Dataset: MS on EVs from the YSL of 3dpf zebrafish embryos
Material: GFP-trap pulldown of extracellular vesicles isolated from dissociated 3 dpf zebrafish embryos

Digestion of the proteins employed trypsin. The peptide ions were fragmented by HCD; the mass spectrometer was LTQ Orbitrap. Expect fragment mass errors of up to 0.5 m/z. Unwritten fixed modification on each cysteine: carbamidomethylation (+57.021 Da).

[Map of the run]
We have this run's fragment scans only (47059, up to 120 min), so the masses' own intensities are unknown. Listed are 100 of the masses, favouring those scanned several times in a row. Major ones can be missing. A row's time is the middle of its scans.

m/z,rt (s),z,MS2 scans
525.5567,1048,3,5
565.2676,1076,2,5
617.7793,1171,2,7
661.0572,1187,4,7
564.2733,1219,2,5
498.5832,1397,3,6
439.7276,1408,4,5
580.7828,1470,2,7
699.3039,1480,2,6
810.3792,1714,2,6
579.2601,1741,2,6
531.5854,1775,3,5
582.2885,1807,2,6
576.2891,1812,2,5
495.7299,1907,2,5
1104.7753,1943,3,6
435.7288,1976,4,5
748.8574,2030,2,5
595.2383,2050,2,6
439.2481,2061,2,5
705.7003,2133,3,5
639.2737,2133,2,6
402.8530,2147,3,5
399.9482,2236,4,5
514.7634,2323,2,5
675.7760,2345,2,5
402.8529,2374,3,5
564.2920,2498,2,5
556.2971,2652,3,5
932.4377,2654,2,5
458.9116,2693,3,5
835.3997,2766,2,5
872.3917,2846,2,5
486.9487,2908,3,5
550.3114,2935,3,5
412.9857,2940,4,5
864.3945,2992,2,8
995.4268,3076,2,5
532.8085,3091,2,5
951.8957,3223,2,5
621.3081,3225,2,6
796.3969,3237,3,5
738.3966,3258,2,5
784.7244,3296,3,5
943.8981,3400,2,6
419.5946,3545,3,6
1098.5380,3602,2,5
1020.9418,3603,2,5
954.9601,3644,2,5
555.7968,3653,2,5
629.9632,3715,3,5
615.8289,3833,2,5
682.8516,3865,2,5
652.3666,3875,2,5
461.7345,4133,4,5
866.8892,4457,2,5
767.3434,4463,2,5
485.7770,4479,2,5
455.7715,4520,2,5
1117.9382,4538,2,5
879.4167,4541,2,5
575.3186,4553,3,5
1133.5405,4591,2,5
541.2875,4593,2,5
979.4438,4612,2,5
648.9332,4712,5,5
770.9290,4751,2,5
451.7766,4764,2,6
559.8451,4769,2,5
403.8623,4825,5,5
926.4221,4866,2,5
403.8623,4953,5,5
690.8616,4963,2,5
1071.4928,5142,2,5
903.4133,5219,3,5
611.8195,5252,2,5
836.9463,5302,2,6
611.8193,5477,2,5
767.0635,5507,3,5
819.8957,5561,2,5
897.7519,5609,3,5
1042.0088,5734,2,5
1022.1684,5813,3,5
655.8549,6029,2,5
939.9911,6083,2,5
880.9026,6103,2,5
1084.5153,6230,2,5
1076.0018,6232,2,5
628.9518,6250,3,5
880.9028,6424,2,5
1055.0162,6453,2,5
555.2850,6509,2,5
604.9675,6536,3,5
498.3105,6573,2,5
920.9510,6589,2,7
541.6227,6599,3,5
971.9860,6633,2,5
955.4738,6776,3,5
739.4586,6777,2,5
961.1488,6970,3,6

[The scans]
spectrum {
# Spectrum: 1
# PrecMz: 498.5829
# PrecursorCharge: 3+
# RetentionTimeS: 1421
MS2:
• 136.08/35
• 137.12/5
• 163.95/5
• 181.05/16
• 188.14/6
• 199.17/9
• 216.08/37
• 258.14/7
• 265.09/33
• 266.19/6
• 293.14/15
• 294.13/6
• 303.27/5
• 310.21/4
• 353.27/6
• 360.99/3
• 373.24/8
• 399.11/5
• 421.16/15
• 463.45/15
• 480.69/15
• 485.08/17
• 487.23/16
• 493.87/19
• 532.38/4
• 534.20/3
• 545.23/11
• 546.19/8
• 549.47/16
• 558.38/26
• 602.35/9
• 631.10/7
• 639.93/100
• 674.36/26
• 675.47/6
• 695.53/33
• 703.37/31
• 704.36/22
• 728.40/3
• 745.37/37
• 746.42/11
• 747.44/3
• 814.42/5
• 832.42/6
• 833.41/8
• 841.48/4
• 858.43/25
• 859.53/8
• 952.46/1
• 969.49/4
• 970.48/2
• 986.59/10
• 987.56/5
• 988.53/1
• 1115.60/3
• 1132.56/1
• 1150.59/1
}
Proposed peptide: SQYEQLAEQNRK (confidence 0.99)
Peak labels:
ion	m/z
Imm-Y	136.08
a(2)+	188.14
b(2)+	216.08
y(2)+	303.27
y(6)++	373.24
y(8)++	493.87
y(4)+	545.23
y(9)-H2O++	549.47
y(9)++	558.38
y(10)++	639.93
y(5)+	674.36
y(5)+ 13C	675.47
y(11)++	703.37
y(6)-NH3+	728.40
y(6)+	745.37
y(6)+ 13C	746.42
y(7)-NH3+	841.48
y(7)+	858.43
y(7)+ 13C	859.53
y(8)-NH3+	969.49
y(8)-NH3+ 13C	970.48
y(8)+	986.59
y(8)+ 13C	987.56
y(9)+	1115.60

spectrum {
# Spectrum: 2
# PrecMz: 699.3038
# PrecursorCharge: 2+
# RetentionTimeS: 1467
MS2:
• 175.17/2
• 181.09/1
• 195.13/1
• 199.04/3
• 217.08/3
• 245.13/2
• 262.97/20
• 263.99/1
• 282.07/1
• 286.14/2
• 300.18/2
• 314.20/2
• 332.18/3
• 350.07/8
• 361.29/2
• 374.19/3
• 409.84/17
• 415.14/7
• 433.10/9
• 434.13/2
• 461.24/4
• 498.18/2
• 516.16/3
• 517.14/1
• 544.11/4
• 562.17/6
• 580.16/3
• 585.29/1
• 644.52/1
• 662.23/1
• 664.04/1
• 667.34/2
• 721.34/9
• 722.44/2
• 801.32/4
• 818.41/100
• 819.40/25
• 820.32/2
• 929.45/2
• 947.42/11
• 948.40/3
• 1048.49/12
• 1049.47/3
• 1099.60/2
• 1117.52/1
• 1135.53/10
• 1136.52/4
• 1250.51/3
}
Proposed peptide: M(ox)DSTEPPYSQAR (confidence 0.99)
Peak labels:
ion	m/z
b(2)-H2O+	245.13
b(2)+	262.97
b(3)-H2O+	332.18
b(3)+	350.07
y(3)+	374.19
y(7)++	409.84
b(4)-H2O+	433.10
b(4)-H2O+ 13C	434.13
y(4)+	461.24
b(5)-H2O+	562.17
b(5)+	580.16
y(6)+	721.34
y(6)+ 13C	722.44
y(7)-NH3+	801.32
y(7)+	818.41
y(7)+ 13C	819.40
y(8)-H2O+	929.45
y(8)+	947.42
y(8)+ 13C	948.40
y(9)+	1048.49
y(9)+ 13C	1049.47
y(10)-H2O+	1117.52
y(10)+	1135.53
y(10)+ 13C	1136.52
y(11)+	1250.51

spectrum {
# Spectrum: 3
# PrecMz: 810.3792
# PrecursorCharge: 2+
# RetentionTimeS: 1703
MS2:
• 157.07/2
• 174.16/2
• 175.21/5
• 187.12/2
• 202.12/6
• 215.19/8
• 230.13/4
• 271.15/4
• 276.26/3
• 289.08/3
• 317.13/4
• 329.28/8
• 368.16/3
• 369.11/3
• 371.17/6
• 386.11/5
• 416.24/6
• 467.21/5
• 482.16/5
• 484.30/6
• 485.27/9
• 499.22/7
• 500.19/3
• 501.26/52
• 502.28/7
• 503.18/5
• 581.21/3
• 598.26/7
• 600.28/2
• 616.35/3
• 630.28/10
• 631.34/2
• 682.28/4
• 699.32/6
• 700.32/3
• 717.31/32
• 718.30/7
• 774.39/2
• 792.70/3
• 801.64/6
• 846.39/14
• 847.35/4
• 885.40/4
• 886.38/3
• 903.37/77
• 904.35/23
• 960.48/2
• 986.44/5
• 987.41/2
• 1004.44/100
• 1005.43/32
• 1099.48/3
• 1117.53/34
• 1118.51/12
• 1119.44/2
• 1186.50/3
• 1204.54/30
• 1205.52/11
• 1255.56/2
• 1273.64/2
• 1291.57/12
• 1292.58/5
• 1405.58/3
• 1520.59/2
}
Proposed peptide: VDNSSLTGESEPQTR (confidence 0.99)
Peak labels:
ion	m/z
y(1)-H2O+	157.07
y(1)+	175.21
a(2)+	187.12
b(2)+	215.19
y(2)+	276.26
y(3)-H2O+	386.11
b(4)+	416.24
y(4)-NH3+	484.30
b(5)-H2O+	485.27
y(4)+	501.26
y(4)+ 13C	502.28
b(6)-H2O+	598.26
b(6)+	616.35
y(5)+	630.28
y(5)+ 13C	631.34
y(6)+ or b(7)+	717.31
b(8)+	774.39
y(7)+	846.39
y(7)+ 13C	847.35
y(8)+	903.37
y(8)+ 13C	904.35
y(9)-H2O+	986.44
y(9)+	1004.44
y(9)+ 13C	1005.43
y(10)-H2O+	1099.48
y(10)+	1117.53
y(10)+ 13C	1118.51
b(11)+	1119.44
y(11)-H2O+	1186.50
y(11)+	1204.54
y(11)+ 13C	1205.52
y(12)-H2O+	1273.64
y(12)+	1291.57
y(12)+ 13C	1292.58
y(13)+	1405.58
y(14)+	1520.59

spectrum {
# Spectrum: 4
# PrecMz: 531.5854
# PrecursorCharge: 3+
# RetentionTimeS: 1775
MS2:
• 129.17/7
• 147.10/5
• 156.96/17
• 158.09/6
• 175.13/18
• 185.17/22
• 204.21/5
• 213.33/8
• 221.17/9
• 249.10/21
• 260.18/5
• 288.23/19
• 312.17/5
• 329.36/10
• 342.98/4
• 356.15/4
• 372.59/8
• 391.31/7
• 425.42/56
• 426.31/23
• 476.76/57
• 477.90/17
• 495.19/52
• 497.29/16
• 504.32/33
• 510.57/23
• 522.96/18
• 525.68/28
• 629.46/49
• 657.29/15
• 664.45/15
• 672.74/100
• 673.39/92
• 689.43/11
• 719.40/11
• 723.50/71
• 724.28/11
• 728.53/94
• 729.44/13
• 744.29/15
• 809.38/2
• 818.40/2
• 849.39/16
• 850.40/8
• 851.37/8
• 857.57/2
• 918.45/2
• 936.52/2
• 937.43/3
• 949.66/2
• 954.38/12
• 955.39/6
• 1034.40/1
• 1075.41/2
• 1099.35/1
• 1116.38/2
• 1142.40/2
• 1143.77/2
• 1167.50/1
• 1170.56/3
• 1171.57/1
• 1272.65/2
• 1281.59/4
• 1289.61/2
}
Proposed peptide: M(ox)TSFRPISCANHR (confidence 0.99)
Peak labels:
ion	m/z
y(1)+	175.13
a(2)+	221.17
b(2)+	249.10
y(2)+	312.17
y(5)++	329.36
y(6)++	372.59
b(7)++	425.42
y(4)+	497.29
parent-H2O+++	525.68
y(10)++	629.46
y(5)+	657.29
y(11)++	672.74
y(12)++	723.50
y(6)+	744.29
b(7)+	849.39
b(7)+ 13C	850.40
y(7)+	857.57
b(8)+	936.52
y(8)-NH3+	937.43
y(8)+	954.38
y(8)+ 13C	955.39
b(10)+	1167.50
b(11)+	1281.59

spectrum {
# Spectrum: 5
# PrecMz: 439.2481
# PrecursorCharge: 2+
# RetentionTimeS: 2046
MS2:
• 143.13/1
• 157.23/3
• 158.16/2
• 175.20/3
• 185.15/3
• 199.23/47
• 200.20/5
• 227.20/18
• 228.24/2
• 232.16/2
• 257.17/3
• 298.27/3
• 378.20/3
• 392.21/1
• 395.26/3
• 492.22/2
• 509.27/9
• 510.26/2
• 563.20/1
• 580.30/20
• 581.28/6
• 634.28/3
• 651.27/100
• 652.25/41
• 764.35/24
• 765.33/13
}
Proposed peptide: ILAANYGR (confidence 0.98)
Peak labels:
ion	m/z
y(1)-H2O+	157.23
y(1)+	175.20
a(2)+	199.23
b(2)+	227.20
y(2)+	232.16
b(3)+	298.27
y(3)-NH3+	378.20
y(3)+	395.26
y(4)-NH3+	492.22
y(4)+	509.27
y(4)+ 13C	510.26
y(5)+	580.30
y(5)+ 13C	581.28
y(6)-NH3+	634.28
y(6)+	651.27
y(6)+ 13C	652.25
y(7)+	764.35
y(7)+ 13C	765.33

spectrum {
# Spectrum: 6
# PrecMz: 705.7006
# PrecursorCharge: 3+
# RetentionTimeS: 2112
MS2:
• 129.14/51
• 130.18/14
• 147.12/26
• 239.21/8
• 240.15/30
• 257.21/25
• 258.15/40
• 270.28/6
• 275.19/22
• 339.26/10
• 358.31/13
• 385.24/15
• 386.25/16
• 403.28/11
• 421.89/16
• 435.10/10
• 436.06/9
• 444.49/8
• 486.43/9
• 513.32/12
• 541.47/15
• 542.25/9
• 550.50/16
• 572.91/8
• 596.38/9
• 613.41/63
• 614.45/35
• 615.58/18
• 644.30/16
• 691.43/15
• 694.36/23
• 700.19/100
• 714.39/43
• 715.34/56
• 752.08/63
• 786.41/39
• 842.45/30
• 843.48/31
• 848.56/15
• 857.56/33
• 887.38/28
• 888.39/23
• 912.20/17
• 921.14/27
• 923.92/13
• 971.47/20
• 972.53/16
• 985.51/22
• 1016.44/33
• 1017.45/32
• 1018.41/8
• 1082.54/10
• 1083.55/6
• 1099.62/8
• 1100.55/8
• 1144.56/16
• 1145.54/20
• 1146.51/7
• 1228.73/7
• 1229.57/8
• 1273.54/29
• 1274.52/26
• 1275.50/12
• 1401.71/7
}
Proposed peptide: IRDQMAATEQEKTPLQQK (confidence 0.99)
Peak labels:
ion	m/z
y(1)-H2O+	129.14
y(1)+	147.12
b(4)++ or y(2)-H2O+	257.21
y(2)-NH3+	258.15
b(2)+	270.28
y(2)+	275.19
b(6)++	358.31
b(3)+	385.24
y(3)-NH3+	386.25
y(3)+	403.28
y(7)++	421.89
b(8)++	444.49
y(8)++	486.43
b(4)+	513.32
y(9)-H2O++	541.47
y(9)++	550.50
b(10)++	572.91
y(5)-NH3+	596.38
y(5)+	613.41
b(5)+	644.30
y(6)+	714.39
b(6)+	715.34
b(13)++	752.08
b(7)+	786.41
y(7)+	842.45
b(8)+	887.38
b(16)++	921.14
y(16)++	923.92
y(8)+	971.47
y(8)+ 13C	972.53
b(9)+	1016.44
y(9)-NH3+	1082.54
y(9)-NH3+ 13C	1083.55
y(9)+	1099.62
b(10)+	1144.56
y(10)+	1228.73
b(11)+	1273.54
b(11)+ 13C	1274.52
b(12)+	1401.71

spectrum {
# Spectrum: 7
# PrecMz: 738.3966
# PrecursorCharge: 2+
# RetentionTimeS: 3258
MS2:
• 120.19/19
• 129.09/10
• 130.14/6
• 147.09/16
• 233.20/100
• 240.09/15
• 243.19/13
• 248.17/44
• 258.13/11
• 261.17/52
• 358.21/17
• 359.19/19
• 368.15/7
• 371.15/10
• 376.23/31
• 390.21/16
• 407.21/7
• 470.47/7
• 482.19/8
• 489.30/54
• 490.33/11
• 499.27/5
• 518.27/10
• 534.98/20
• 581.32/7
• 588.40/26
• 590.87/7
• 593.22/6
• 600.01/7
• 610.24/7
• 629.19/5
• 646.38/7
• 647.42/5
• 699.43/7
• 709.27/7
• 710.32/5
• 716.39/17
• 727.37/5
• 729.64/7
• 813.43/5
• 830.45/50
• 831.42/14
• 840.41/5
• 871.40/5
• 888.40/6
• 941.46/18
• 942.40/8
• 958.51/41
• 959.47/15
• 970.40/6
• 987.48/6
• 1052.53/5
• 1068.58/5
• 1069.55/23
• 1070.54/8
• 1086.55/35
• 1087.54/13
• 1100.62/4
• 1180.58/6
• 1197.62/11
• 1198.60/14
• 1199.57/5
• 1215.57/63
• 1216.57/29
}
Proposed peptide: FLEQQNQVLQTK (confidence 0.99)
Peak labels:
ion	m/z
y(1)-H2O+	129.09
y(1)+	147.09
a(2)+	233.20
b(2)-H2O+	243.19
y(2)+	248.17
b(2)+	261.17
y(3)-H2O+	358.21
y(3)-NH3+ or y(6)++	359.19
y(3)+	376.23
b(3)+	390.21
y(4)+	489.30
y(4)+ 13C	490.33
b(4)+	518.27
y(9)-H2O++	534.98
y(5)+	588.40
b(5)-NH3+	629.19
b(5)+	646.38
y(6)-NH3+	699.43
y(6)+	716.39
y(7)-NH3+	813.43
y(7)+	830.45
y(7)+ 13C	831.42
b(7)-NH3+	871.40
b(7)+	888.40
y(8)-NH3+	941.46
y(8)-NH3+ 13C	942.40
y(8)+	958.51
y(8)+ 13C	959.47
b(8)-NH3+	970.40
b(8)+	987.48
y(9)-H2O+	1068.58
y(9)-NH3+	1069.55
y(9)-NH3+ 13C	1070.54
y(9)+	1086.55
y(9)+ 13C	1087.54
b(9)+	1100.62
y(10)-H2O+	1197.62
y(10)-NH3+	1198.60
y(10)-NH3+ 13C	1199.57
y(10)+	1215.57
y(10)+ 13C	1216.57

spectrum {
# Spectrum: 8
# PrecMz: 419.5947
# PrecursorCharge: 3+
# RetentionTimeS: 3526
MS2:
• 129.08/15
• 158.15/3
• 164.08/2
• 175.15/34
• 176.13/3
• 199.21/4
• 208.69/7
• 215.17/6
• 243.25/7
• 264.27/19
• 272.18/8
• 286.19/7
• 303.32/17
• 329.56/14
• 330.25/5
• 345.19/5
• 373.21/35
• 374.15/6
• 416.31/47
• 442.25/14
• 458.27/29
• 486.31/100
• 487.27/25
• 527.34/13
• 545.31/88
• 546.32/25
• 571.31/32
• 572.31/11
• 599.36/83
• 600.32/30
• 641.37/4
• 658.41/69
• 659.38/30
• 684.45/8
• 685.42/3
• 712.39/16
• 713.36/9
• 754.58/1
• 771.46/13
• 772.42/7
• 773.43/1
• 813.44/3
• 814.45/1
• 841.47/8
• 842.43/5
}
Proposed peptide: KLRSLNEVLGK (confidence 0.98)
Peak labels:
ion	m/z
y(1)-H2O+	129.08
y(4)++	208.69
b(4)++	243.25
y(5)-H2O++	264.27
y(6)++	330.25
y(4)+	416.31
b(9)++ or y(5)-H2O+	527.34
y(5)+	545.31
y(5)+ 13C	546.32
y(6)-H2O+	641.37
b(6)+	712.39
b(6)+ 13C	713.36
b(7)+	841.47

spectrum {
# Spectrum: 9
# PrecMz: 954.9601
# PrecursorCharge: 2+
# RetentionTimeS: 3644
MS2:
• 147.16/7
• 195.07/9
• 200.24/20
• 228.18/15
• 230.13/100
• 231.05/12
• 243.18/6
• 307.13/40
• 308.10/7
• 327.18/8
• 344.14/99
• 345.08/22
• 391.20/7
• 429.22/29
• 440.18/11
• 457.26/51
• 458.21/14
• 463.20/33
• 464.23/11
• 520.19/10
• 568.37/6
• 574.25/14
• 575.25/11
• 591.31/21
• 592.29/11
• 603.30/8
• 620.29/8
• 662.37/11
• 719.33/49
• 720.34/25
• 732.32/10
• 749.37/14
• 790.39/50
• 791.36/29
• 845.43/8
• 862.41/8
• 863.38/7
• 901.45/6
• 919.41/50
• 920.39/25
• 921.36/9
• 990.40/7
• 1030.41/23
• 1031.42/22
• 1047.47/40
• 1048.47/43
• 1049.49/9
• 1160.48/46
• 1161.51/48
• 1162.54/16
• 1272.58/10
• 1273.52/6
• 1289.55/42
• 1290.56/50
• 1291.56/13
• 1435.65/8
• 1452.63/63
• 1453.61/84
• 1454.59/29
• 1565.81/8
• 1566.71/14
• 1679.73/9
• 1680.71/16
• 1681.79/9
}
Proposed peptide: TQNIYELQEAGAQGVCK (confidence 0.99)
Peak labels:
ion	m/z
y(1)+	147.16
b(2)+	230.13
y(2)+	307.13
b(3)-NH3+	327.18
b(3)+	344.14
a(4)+	429.22
b(4)-NH3+	440.18
b(4)+	457.26
b(4)+ 13C	458.21
y(4)+	463.20
y(4)+ 13C	464.23
y(5)-NH3+	574.25
y(5)+	591.31
b(5)-NH3+	603.30
b(5)+	620.29
y(6)+	662.37
y(7)+	719.33
y(7)+ 13C	720.34
b(6)-NH3+	732.32
b(6)+	749.37
y(8)+	790.39
y(8)+ 13C	791.36
b(7)-NH3+	845.43
b(7)+	862.41
y(9)-H2O+	901.45
y(9)+	919.41
y(9)+ 13C	920.39
b(8)+	990.40
y(10)-NH3+	1030.41
y(10)+	1047.47
y(11)+	1160.48
y(12)-NH3+	1272.58
y(12)-NH3+ 13C	1273.52
y(12)+	1289.55
y(13)-NH3+	1435.65
y(13)+	1452.63
y(14)+	1565.81
y(15)+	1679.73

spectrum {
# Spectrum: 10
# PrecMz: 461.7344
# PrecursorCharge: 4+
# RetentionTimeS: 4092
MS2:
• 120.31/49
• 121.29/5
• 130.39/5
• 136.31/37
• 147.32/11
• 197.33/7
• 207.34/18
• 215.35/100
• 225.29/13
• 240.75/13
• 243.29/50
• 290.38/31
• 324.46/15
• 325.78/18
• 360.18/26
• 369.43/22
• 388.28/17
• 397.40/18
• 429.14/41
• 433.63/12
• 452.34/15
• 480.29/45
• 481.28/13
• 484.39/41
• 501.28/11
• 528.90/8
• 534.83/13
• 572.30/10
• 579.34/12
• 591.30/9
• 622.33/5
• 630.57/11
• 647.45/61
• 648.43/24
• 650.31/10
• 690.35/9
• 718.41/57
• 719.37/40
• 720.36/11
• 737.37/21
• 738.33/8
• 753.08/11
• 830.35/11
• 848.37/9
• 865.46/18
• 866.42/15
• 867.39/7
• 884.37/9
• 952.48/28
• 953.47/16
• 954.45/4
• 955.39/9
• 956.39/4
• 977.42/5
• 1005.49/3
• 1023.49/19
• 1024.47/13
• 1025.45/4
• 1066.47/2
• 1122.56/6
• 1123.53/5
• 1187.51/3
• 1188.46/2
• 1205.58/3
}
Proposed peptide: IEPNMHVASFAYSHIK (confidence 0.99)
Peak labels:
ion	m/z
Imm-F	120.31
Imm-Y	136.31
y(1)+	147.32
a(2)+	215.35
b(2)-H2O+	225.29
b(2)+	243.29
y(5)++	324.46
y(3)+	397.40
y(7)++	433.63
y(4)+	484.39
y(14)+++	534.83
y(11)++	630.57
y(5)+	647.45
y(5)+ 13C	648.43
y(6)+	718.41
y(13)++	753.08
y(7)+	865.46
y(8)+	952.48
y(8)+ 13C	953.47
y(9)-H2O+	1005.49
y(9)+	1023.49
y(9)+ 13C	1024.47
y(10)+	1122.56
y(10)+ 13C	1123.53

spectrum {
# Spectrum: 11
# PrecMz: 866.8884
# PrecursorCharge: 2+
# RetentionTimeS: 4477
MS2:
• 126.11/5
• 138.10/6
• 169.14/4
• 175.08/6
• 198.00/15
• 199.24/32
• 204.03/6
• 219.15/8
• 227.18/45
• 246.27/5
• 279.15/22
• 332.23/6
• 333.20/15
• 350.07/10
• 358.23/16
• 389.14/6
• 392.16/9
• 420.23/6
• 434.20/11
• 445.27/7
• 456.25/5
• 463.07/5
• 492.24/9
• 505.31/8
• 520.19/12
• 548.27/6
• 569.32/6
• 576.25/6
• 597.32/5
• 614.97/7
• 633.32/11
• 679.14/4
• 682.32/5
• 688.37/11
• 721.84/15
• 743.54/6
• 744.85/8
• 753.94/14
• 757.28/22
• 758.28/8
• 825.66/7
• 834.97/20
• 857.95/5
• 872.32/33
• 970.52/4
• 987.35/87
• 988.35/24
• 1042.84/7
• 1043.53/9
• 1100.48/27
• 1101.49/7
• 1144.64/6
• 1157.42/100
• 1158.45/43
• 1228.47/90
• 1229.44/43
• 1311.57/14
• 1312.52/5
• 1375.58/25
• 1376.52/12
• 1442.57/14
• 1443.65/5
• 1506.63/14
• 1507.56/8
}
Proposed peptide: LLMM(ox)AGIDDCYTSAR (confidence 0.99)
Peak labels:
ion	m/z
y(1)+	175.08
a(2)+	199.24
b(2)+	227.18
y(2)+	246.27
y(3)+	333.20
b(3)+	358.23
y(4)+	434.20
b(4)+	505.31
a(5)+	548.27
b(5)+	576.25
y(5)+	597.32
y(11)++	614.97
b(6)+	633.32
y(12)++	688.37
y(13)-H2O++	744.85
y(13)++	753.94
y(6)+	757.28
y(6)+ 13C	758.28
parent-H2O++	857.95
y(7)+	872.32
y(8)+	987.35
y(8)+ 13C	988.35
y(9)+	1100.48
y(9)+ 13C	1101.49
y(10)+	1157.42
y(10)+ 13C	1158.45
y(11)+	1228.47
y(11)+ 13C	1229.44
y(12)+	1375.58
y(12)+ 13C	1376.52
y(13)+	1506.63
y(13)+ 13C	1507.56

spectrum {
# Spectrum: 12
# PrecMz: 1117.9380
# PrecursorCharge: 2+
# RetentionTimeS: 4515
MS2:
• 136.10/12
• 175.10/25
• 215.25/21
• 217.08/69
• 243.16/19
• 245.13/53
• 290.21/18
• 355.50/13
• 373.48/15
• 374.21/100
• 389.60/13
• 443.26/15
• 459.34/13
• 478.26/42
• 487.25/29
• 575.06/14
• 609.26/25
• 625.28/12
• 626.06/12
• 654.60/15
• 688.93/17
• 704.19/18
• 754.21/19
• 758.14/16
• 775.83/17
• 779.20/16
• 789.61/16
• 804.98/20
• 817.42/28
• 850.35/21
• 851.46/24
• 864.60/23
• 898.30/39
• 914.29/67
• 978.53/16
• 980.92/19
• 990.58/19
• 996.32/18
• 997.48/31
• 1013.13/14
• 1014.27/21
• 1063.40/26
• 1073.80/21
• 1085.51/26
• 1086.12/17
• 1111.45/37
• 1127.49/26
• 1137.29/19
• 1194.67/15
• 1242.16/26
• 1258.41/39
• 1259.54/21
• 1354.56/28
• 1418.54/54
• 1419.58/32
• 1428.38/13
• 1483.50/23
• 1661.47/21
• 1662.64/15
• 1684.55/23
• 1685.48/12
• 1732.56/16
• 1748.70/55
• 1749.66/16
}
Proposed peptide: MIEISNECMNVCEM(ox)GMDR (confidence 0.80); else MIEISNECM(ox)NVCEMGMDR (confidence 0.15)
The peaks do not settle the modification site.
Peak labels, taking the likeliest candidate:
ion	m/z
y(1)+	175.10
a(2)+	217.08
b(2)+	245.13
y(2)+	290.21
b(3)+	374.21
a(4)+	459.34
y(4)+	478.26
b(4)+	487.25
y(5)+	625.28
y(6)+	754.21
b(7)+	817.42
y(7)+	914.29
y(8)-NH3+ or y(16)++	996.32
y(9)+	1127.49
y(10)+	1258.41
y(10)+ 13C	1259.54
y(11)+	1418.54
y(11)+ 13C	1419.58
y(13)+	1661.47
y(13)+ 13C	1662.64
y(14)+	1748.70
y(14)+ 13C	1749.66

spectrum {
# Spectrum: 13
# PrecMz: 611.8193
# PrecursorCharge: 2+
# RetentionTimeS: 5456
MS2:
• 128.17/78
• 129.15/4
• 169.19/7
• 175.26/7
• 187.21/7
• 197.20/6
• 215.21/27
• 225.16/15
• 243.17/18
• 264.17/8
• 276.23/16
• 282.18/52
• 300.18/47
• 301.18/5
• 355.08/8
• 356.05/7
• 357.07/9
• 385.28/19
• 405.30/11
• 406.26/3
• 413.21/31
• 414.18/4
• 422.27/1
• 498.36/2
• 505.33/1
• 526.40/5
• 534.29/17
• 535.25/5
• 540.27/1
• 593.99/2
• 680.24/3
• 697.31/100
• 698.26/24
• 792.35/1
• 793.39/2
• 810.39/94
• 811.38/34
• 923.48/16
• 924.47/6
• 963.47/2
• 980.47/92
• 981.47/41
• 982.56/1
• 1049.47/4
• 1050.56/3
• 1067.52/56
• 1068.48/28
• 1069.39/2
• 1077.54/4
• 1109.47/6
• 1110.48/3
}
Proposed peptide: (ac)-ISGLIYEETR (confidence 0.85)
Peak labels:
ion	m/z
a(1)+	128.17
y(1)+	175.26
a(2)+	215.21
b(2)-H2O+	225.16
b(2)+	243.17
y(2)+	276.23
b(3)-H2O+	282.18
b(3)+	300.18
a(4)+	385.28
y(3)+	405.30
y(3)+ 13C	406.26
b(4)+	413.21
b(4)+ 13C	414.18
b(5)+	526.40
y(4)+	534.29
y(4)+ 13C	535.25
y(5)-NH3+	680.24
y(5)+	697.31
y(5)+ 13C	698.26
y(6)-H2O+	792.35
y(6)-NH3+	793.39
y(6)+	810.39
y(6)+ 13C	811.38
y(7)+	923.48
y(7)+ 13C	924.47
y(8)-NH3+	963.47
y(8)+	980.47
y(8)+ 13C	981.47
y(9)-H2O+	1049.47
y(9)+	1067.52
y(9)+ 13C	1068.48

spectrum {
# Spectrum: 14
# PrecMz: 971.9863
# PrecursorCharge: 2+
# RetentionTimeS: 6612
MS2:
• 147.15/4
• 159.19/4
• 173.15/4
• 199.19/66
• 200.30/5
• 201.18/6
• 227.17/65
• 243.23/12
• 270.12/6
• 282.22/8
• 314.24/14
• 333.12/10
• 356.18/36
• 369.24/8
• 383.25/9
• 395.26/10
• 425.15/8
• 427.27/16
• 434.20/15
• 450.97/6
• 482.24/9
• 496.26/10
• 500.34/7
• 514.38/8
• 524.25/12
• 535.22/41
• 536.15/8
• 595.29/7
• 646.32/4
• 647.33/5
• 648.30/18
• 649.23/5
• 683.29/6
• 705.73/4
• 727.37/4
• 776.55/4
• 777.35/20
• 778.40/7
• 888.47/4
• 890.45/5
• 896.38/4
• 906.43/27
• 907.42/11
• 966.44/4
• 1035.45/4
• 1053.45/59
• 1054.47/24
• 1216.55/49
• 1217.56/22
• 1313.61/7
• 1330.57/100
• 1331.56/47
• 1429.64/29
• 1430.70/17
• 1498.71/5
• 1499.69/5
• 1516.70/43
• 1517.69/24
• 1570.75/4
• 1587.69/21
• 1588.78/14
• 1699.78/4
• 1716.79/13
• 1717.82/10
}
Proposed peptide: LLEASVNYFEEITTGEK (confidence 0.99)
Peak labels:
ion	m/z
y(1)+	147.15
a(2)+	199.19
b(2)+	227.17
y(3)+	333.12
b(3)+	356.18
b(4)+	427.27
y(4)+	434.20
b(5)-H2O+	496.26
b(5)+	514.38
y(5)+	535.22
y(5)+ 13C	536.15
b(6)-H2O+	595.29
y(6)+	648.30
y(6)+ 13C	649.23
b(7)+	727.37
y(7)+	777.35
y(7)+ 13C	778.40
y(8)-H2O+	888.47
b(8)+	890.45
y(8)+	906.43
y(8)+ 13C	907.42
y(9)-H2O+	1035.45
y(9)+	1053.45
y(9)+ 13C	1054.47
y(10)+	1216.55
y(10)+ 13C	1217.56
y(11)-NH3+	1313.61
y(11)+	1330.57
y(11)+ 13C	1331.56
y(12)+	1429.64
y(12)+ 13C	1430.70
y(13)-H2O+	1498.71
y(13)+	1516.70
y(13)+ 13C	1517.69
y(14)-NH3+	1570.75
y(14)+	1587.69
y(14)+ 13C	1588.78
y(15)-NH3+	1699.78
y(15)+	1716.79
y(15)+ 13C	1717.82

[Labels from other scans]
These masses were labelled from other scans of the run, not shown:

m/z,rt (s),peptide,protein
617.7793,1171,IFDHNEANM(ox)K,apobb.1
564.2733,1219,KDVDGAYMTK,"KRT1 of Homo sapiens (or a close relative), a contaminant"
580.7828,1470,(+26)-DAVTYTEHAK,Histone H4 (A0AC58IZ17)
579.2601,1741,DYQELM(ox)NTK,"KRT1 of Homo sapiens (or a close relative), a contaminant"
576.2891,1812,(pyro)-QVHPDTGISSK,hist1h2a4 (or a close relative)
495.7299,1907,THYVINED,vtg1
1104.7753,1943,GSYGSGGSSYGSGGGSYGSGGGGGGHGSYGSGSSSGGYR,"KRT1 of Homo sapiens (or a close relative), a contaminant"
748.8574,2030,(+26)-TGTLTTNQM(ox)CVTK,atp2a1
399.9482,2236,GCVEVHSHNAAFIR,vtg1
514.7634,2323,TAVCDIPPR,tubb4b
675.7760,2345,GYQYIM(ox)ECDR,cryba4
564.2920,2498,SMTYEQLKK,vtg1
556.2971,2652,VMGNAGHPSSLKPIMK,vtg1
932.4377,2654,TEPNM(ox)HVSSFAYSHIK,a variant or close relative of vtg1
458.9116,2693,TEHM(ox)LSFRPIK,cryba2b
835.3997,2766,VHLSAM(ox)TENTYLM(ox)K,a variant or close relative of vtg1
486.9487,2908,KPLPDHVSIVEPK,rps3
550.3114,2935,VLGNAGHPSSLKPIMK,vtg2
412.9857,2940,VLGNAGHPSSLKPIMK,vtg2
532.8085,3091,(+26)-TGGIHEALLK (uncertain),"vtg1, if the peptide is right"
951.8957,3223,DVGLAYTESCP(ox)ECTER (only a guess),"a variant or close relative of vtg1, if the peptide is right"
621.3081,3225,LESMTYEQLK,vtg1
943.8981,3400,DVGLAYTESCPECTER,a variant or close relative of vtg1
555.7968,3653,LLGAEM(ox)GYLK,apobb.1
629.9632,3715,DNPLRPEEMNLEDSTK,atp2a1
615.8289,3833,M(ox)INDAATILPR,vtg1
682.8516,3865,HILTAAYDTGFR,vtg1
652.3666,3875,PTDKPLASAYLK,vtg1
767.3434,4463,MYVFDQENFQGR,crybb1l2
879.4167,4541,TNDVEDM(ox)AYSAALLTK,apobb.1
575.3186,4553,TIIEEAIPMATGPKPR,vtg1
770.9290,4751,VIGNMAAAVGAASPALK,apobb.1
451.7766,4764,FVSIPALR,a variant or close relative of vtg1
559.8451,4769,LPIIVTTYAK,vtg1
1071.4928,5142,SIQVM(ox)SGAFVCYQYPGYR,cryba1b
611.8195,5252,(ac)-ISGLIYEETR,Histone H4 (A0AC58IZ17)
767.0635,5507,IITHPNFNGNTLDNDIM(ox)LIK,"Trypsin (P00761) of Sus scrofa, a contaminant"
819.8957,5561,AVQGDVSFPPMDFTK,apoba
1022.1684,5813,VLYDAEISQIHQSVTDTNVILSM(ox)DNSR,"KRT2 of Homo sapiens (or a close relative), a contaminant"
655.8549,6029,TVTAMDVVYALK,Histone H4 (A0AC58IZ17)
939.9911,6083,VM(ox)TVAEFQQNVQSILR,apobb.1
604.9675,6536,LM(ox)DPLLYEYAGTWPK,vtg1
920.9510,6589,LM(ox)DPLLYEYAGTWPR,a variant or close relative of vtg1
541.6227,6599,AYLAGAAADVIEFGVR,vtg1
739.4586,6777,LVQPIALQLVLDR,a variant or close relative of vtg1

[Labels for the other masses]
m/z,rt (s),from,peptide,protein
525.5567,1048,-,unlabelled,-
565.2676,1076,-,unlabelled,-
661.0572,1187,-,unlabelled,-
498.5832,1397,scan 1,SQYEQLAEQNRK,"KRT10 of Homo sapiens (or a close relative), a contaminant"
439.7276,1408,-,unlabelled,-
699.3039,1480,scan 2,M(ox)DSTEPPYSQAR,eef1a
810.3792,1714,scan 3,VDNSSLTGESEPQTR,atp1a1a.1
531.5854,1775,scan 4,M(ox)TSFRPISCANHR,cryba4
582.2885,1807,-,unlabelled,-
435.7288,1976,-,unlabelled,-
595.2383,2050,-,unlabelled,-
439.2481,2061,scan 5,ILAANYGR,si:ch211-226h8.14
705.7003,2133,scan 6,IRDQMAATEQEKTPLQQK,atp2a1
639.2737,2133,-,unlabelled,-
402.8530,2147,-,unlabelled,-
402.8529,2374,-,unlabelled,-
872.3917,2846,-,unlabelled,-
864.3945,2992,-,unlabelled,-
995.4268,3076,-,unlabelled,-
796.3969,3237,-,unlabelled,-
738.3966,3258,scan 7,FLEQQNQVLQTK,"KRT1 of Homo sapiens (or a close relative), a contaminant"
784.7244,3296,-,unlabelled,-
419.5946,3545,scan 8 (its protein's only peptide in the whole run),KLRSLNEVLGK,atad5a (rests on one peptide)
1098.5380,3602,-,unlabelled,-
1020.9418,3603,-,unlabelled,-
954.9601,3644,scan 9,TQNIYELQEAGAQGVCK,vtg2
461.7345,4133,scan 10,IEPNMHVASFAYSHIK,vtg1
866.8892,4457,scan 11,LLMM(ox)AGIDDCYTSAR,rps2
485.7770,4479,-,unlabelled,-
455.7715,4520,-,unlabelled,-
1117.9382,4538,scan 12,MIEISNECMNVCEM(ox)GMDR (site uncertain),crybb1l2
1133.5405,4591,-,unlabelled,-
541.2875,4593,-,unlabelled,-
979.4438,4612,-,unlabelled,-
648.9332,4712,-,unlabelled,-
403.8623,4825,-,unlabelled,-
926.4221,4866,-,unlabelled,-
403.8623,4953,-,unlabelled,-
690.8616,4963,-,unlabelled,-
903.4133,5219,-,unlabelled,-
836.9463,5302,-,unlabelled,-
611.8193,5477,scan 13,(ac)-ISGLIYEETR,Histone H4 (A0AC58IZ17)
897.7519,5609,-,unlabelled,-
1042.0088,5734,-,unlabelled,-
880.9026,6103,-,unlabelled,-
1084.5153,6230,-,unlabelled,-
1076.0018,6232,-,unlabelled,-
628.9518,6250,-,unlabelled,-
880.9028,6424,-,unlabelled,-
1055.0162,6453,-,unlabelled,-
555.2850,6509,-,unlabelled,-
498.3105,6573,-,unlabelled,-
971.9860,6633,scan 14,LLEASVNYFEEITTGEK,apobb.1
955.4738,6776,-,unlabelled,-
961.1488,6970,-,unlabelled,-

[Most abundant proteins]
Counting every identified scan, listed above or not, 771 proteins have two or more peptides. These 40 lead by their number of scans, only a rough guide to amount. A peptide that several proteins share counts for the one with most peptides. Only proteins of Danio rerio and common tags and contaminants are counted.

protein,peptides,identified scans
"Vitellogenin 1 (vtg1, Q1LWN2)",318,3080
"Apolipoprotein Bb, tandem duplicate 1 isoform X1 (apobb.1, A0A8M2B7H0)",172,628
"Vitellogenin 2 (vtg2, Q1MTC4)",86,491
"Calcium-transporting ATPase (atp2a1, Q642Z0)",67,383
"Myosin, heavy polypeptide 1.1, skeletal muscle (myhz1.1, B8A568)",111,275
"Titin isoform X1 (ttn.2, A0AC58GHF7)",262,274
"Keratin, type II cytoskeletal 1 (KRT1, P04264, Homo sapiens), a common contaminant",52,205
"Titin isoform X4 (ttn.1, A0AC58GHI6)",193,199
"Histone H4 (LOC141381029, A0AC58IZ17)",14,190
"Beta-crystallin B1 (crybb1, Q6DGZ8)",18,152
"Keratin, type I cytoskeletal 10 (KRT10, P13645, Homo sapiens), a common contaminant",29,145
"Histone cluster 1 H2A family member 4 (hist1h2a4, A0AC58IZF0)",18,145
"Keratin, type I cytoskeletal 9 (KRT9, P35527, Homo sapiens), a common contaminant",32,135
"Apolipoprotein B-100 (apoba, A0A8N7T7N7)",91,129
"Keratin, type II cytoskeletal 2 epidermal (KRT2, P35908, Homo sapiens), a common contaminant",41,118
"Trypsin (P00761, Sus scrofa), a common contaminant",15,108
"Sodium/potassium-transporting ATPase subunit alpha (atp1a1a.1, Q9DGL6)",53,99
"Crystallin, beta A1b (cryba1b, Q6DGY4)",19,85
"Crystallin, beta B1,-like 2 (crybb1l2, A7E2K5)",14,78
"Beta-crystallin A4 (cryba4, Q52JI7)",12,72
"Beta-crystallin B1 (crybb1l1, E7F8M1)",12,70
"Small ribosomal subunit protein eS4 (rps4x, Q642H9)",19,68
"Vitellogenin 3, phosvitinless isoform X1 (vtg3, A0AC58GPD5)",32,64
"Tubulin beta chain (tubb4b, Q6P5M9)",29,64
"Actin, cytoplasmic 1 (actba, Q7ZVI7)",19,64
"Crystallin, beta A1, like 1 (cryba1l1, A0A8M1N5I8)",17,61
"Actin alpha cardiac muscle 1b (actc1b, Q9I8V1)",14,58
"Myosin-9a isoform X1 (myh9a, A0A8M2BD16)",43,56
"Beta-crystallin A2 (cryba2b, Q45FX9)",14,55
"Green fluorescent protein (GFP, P42212, Aequorea victoria)",11,54
"Keratin, type I cytoskeletal 14 (KRT14, P02533, Homo sapiens), a common contaminant",24,50
"Keratin, type II cytoskeletal 6A (KRT6A, P02538, Homo sapiens), a common contaminant",25,43
"Keratin, type I cytoskeletal 16 (KRT16, P08779, Homo sapiens), a common contaminant",16,43
"Myosin-9 isoform X1 (myh9b, A0AC58J082)",31,41
"Fibrillin-2b isoform X2 (fbn2b, A0AC58IF03)",29,41
"Transformation/transcription domain-associated protein (trrap, A0A0R4ITC5)",36,40
"Small ribosomal subunit protein eS1 (rps3a, Q6PBY1)",14,39
"Programmed cell death 6-interacting protein (pdcd6ip, A0A8M2B6D5)",27,38
"Major vault protein (mvp, Q6P3L0)",26,38
"DNA-(apurinic or apyrimidinic site) lyase (rps3, Q7ZVD9)",15,38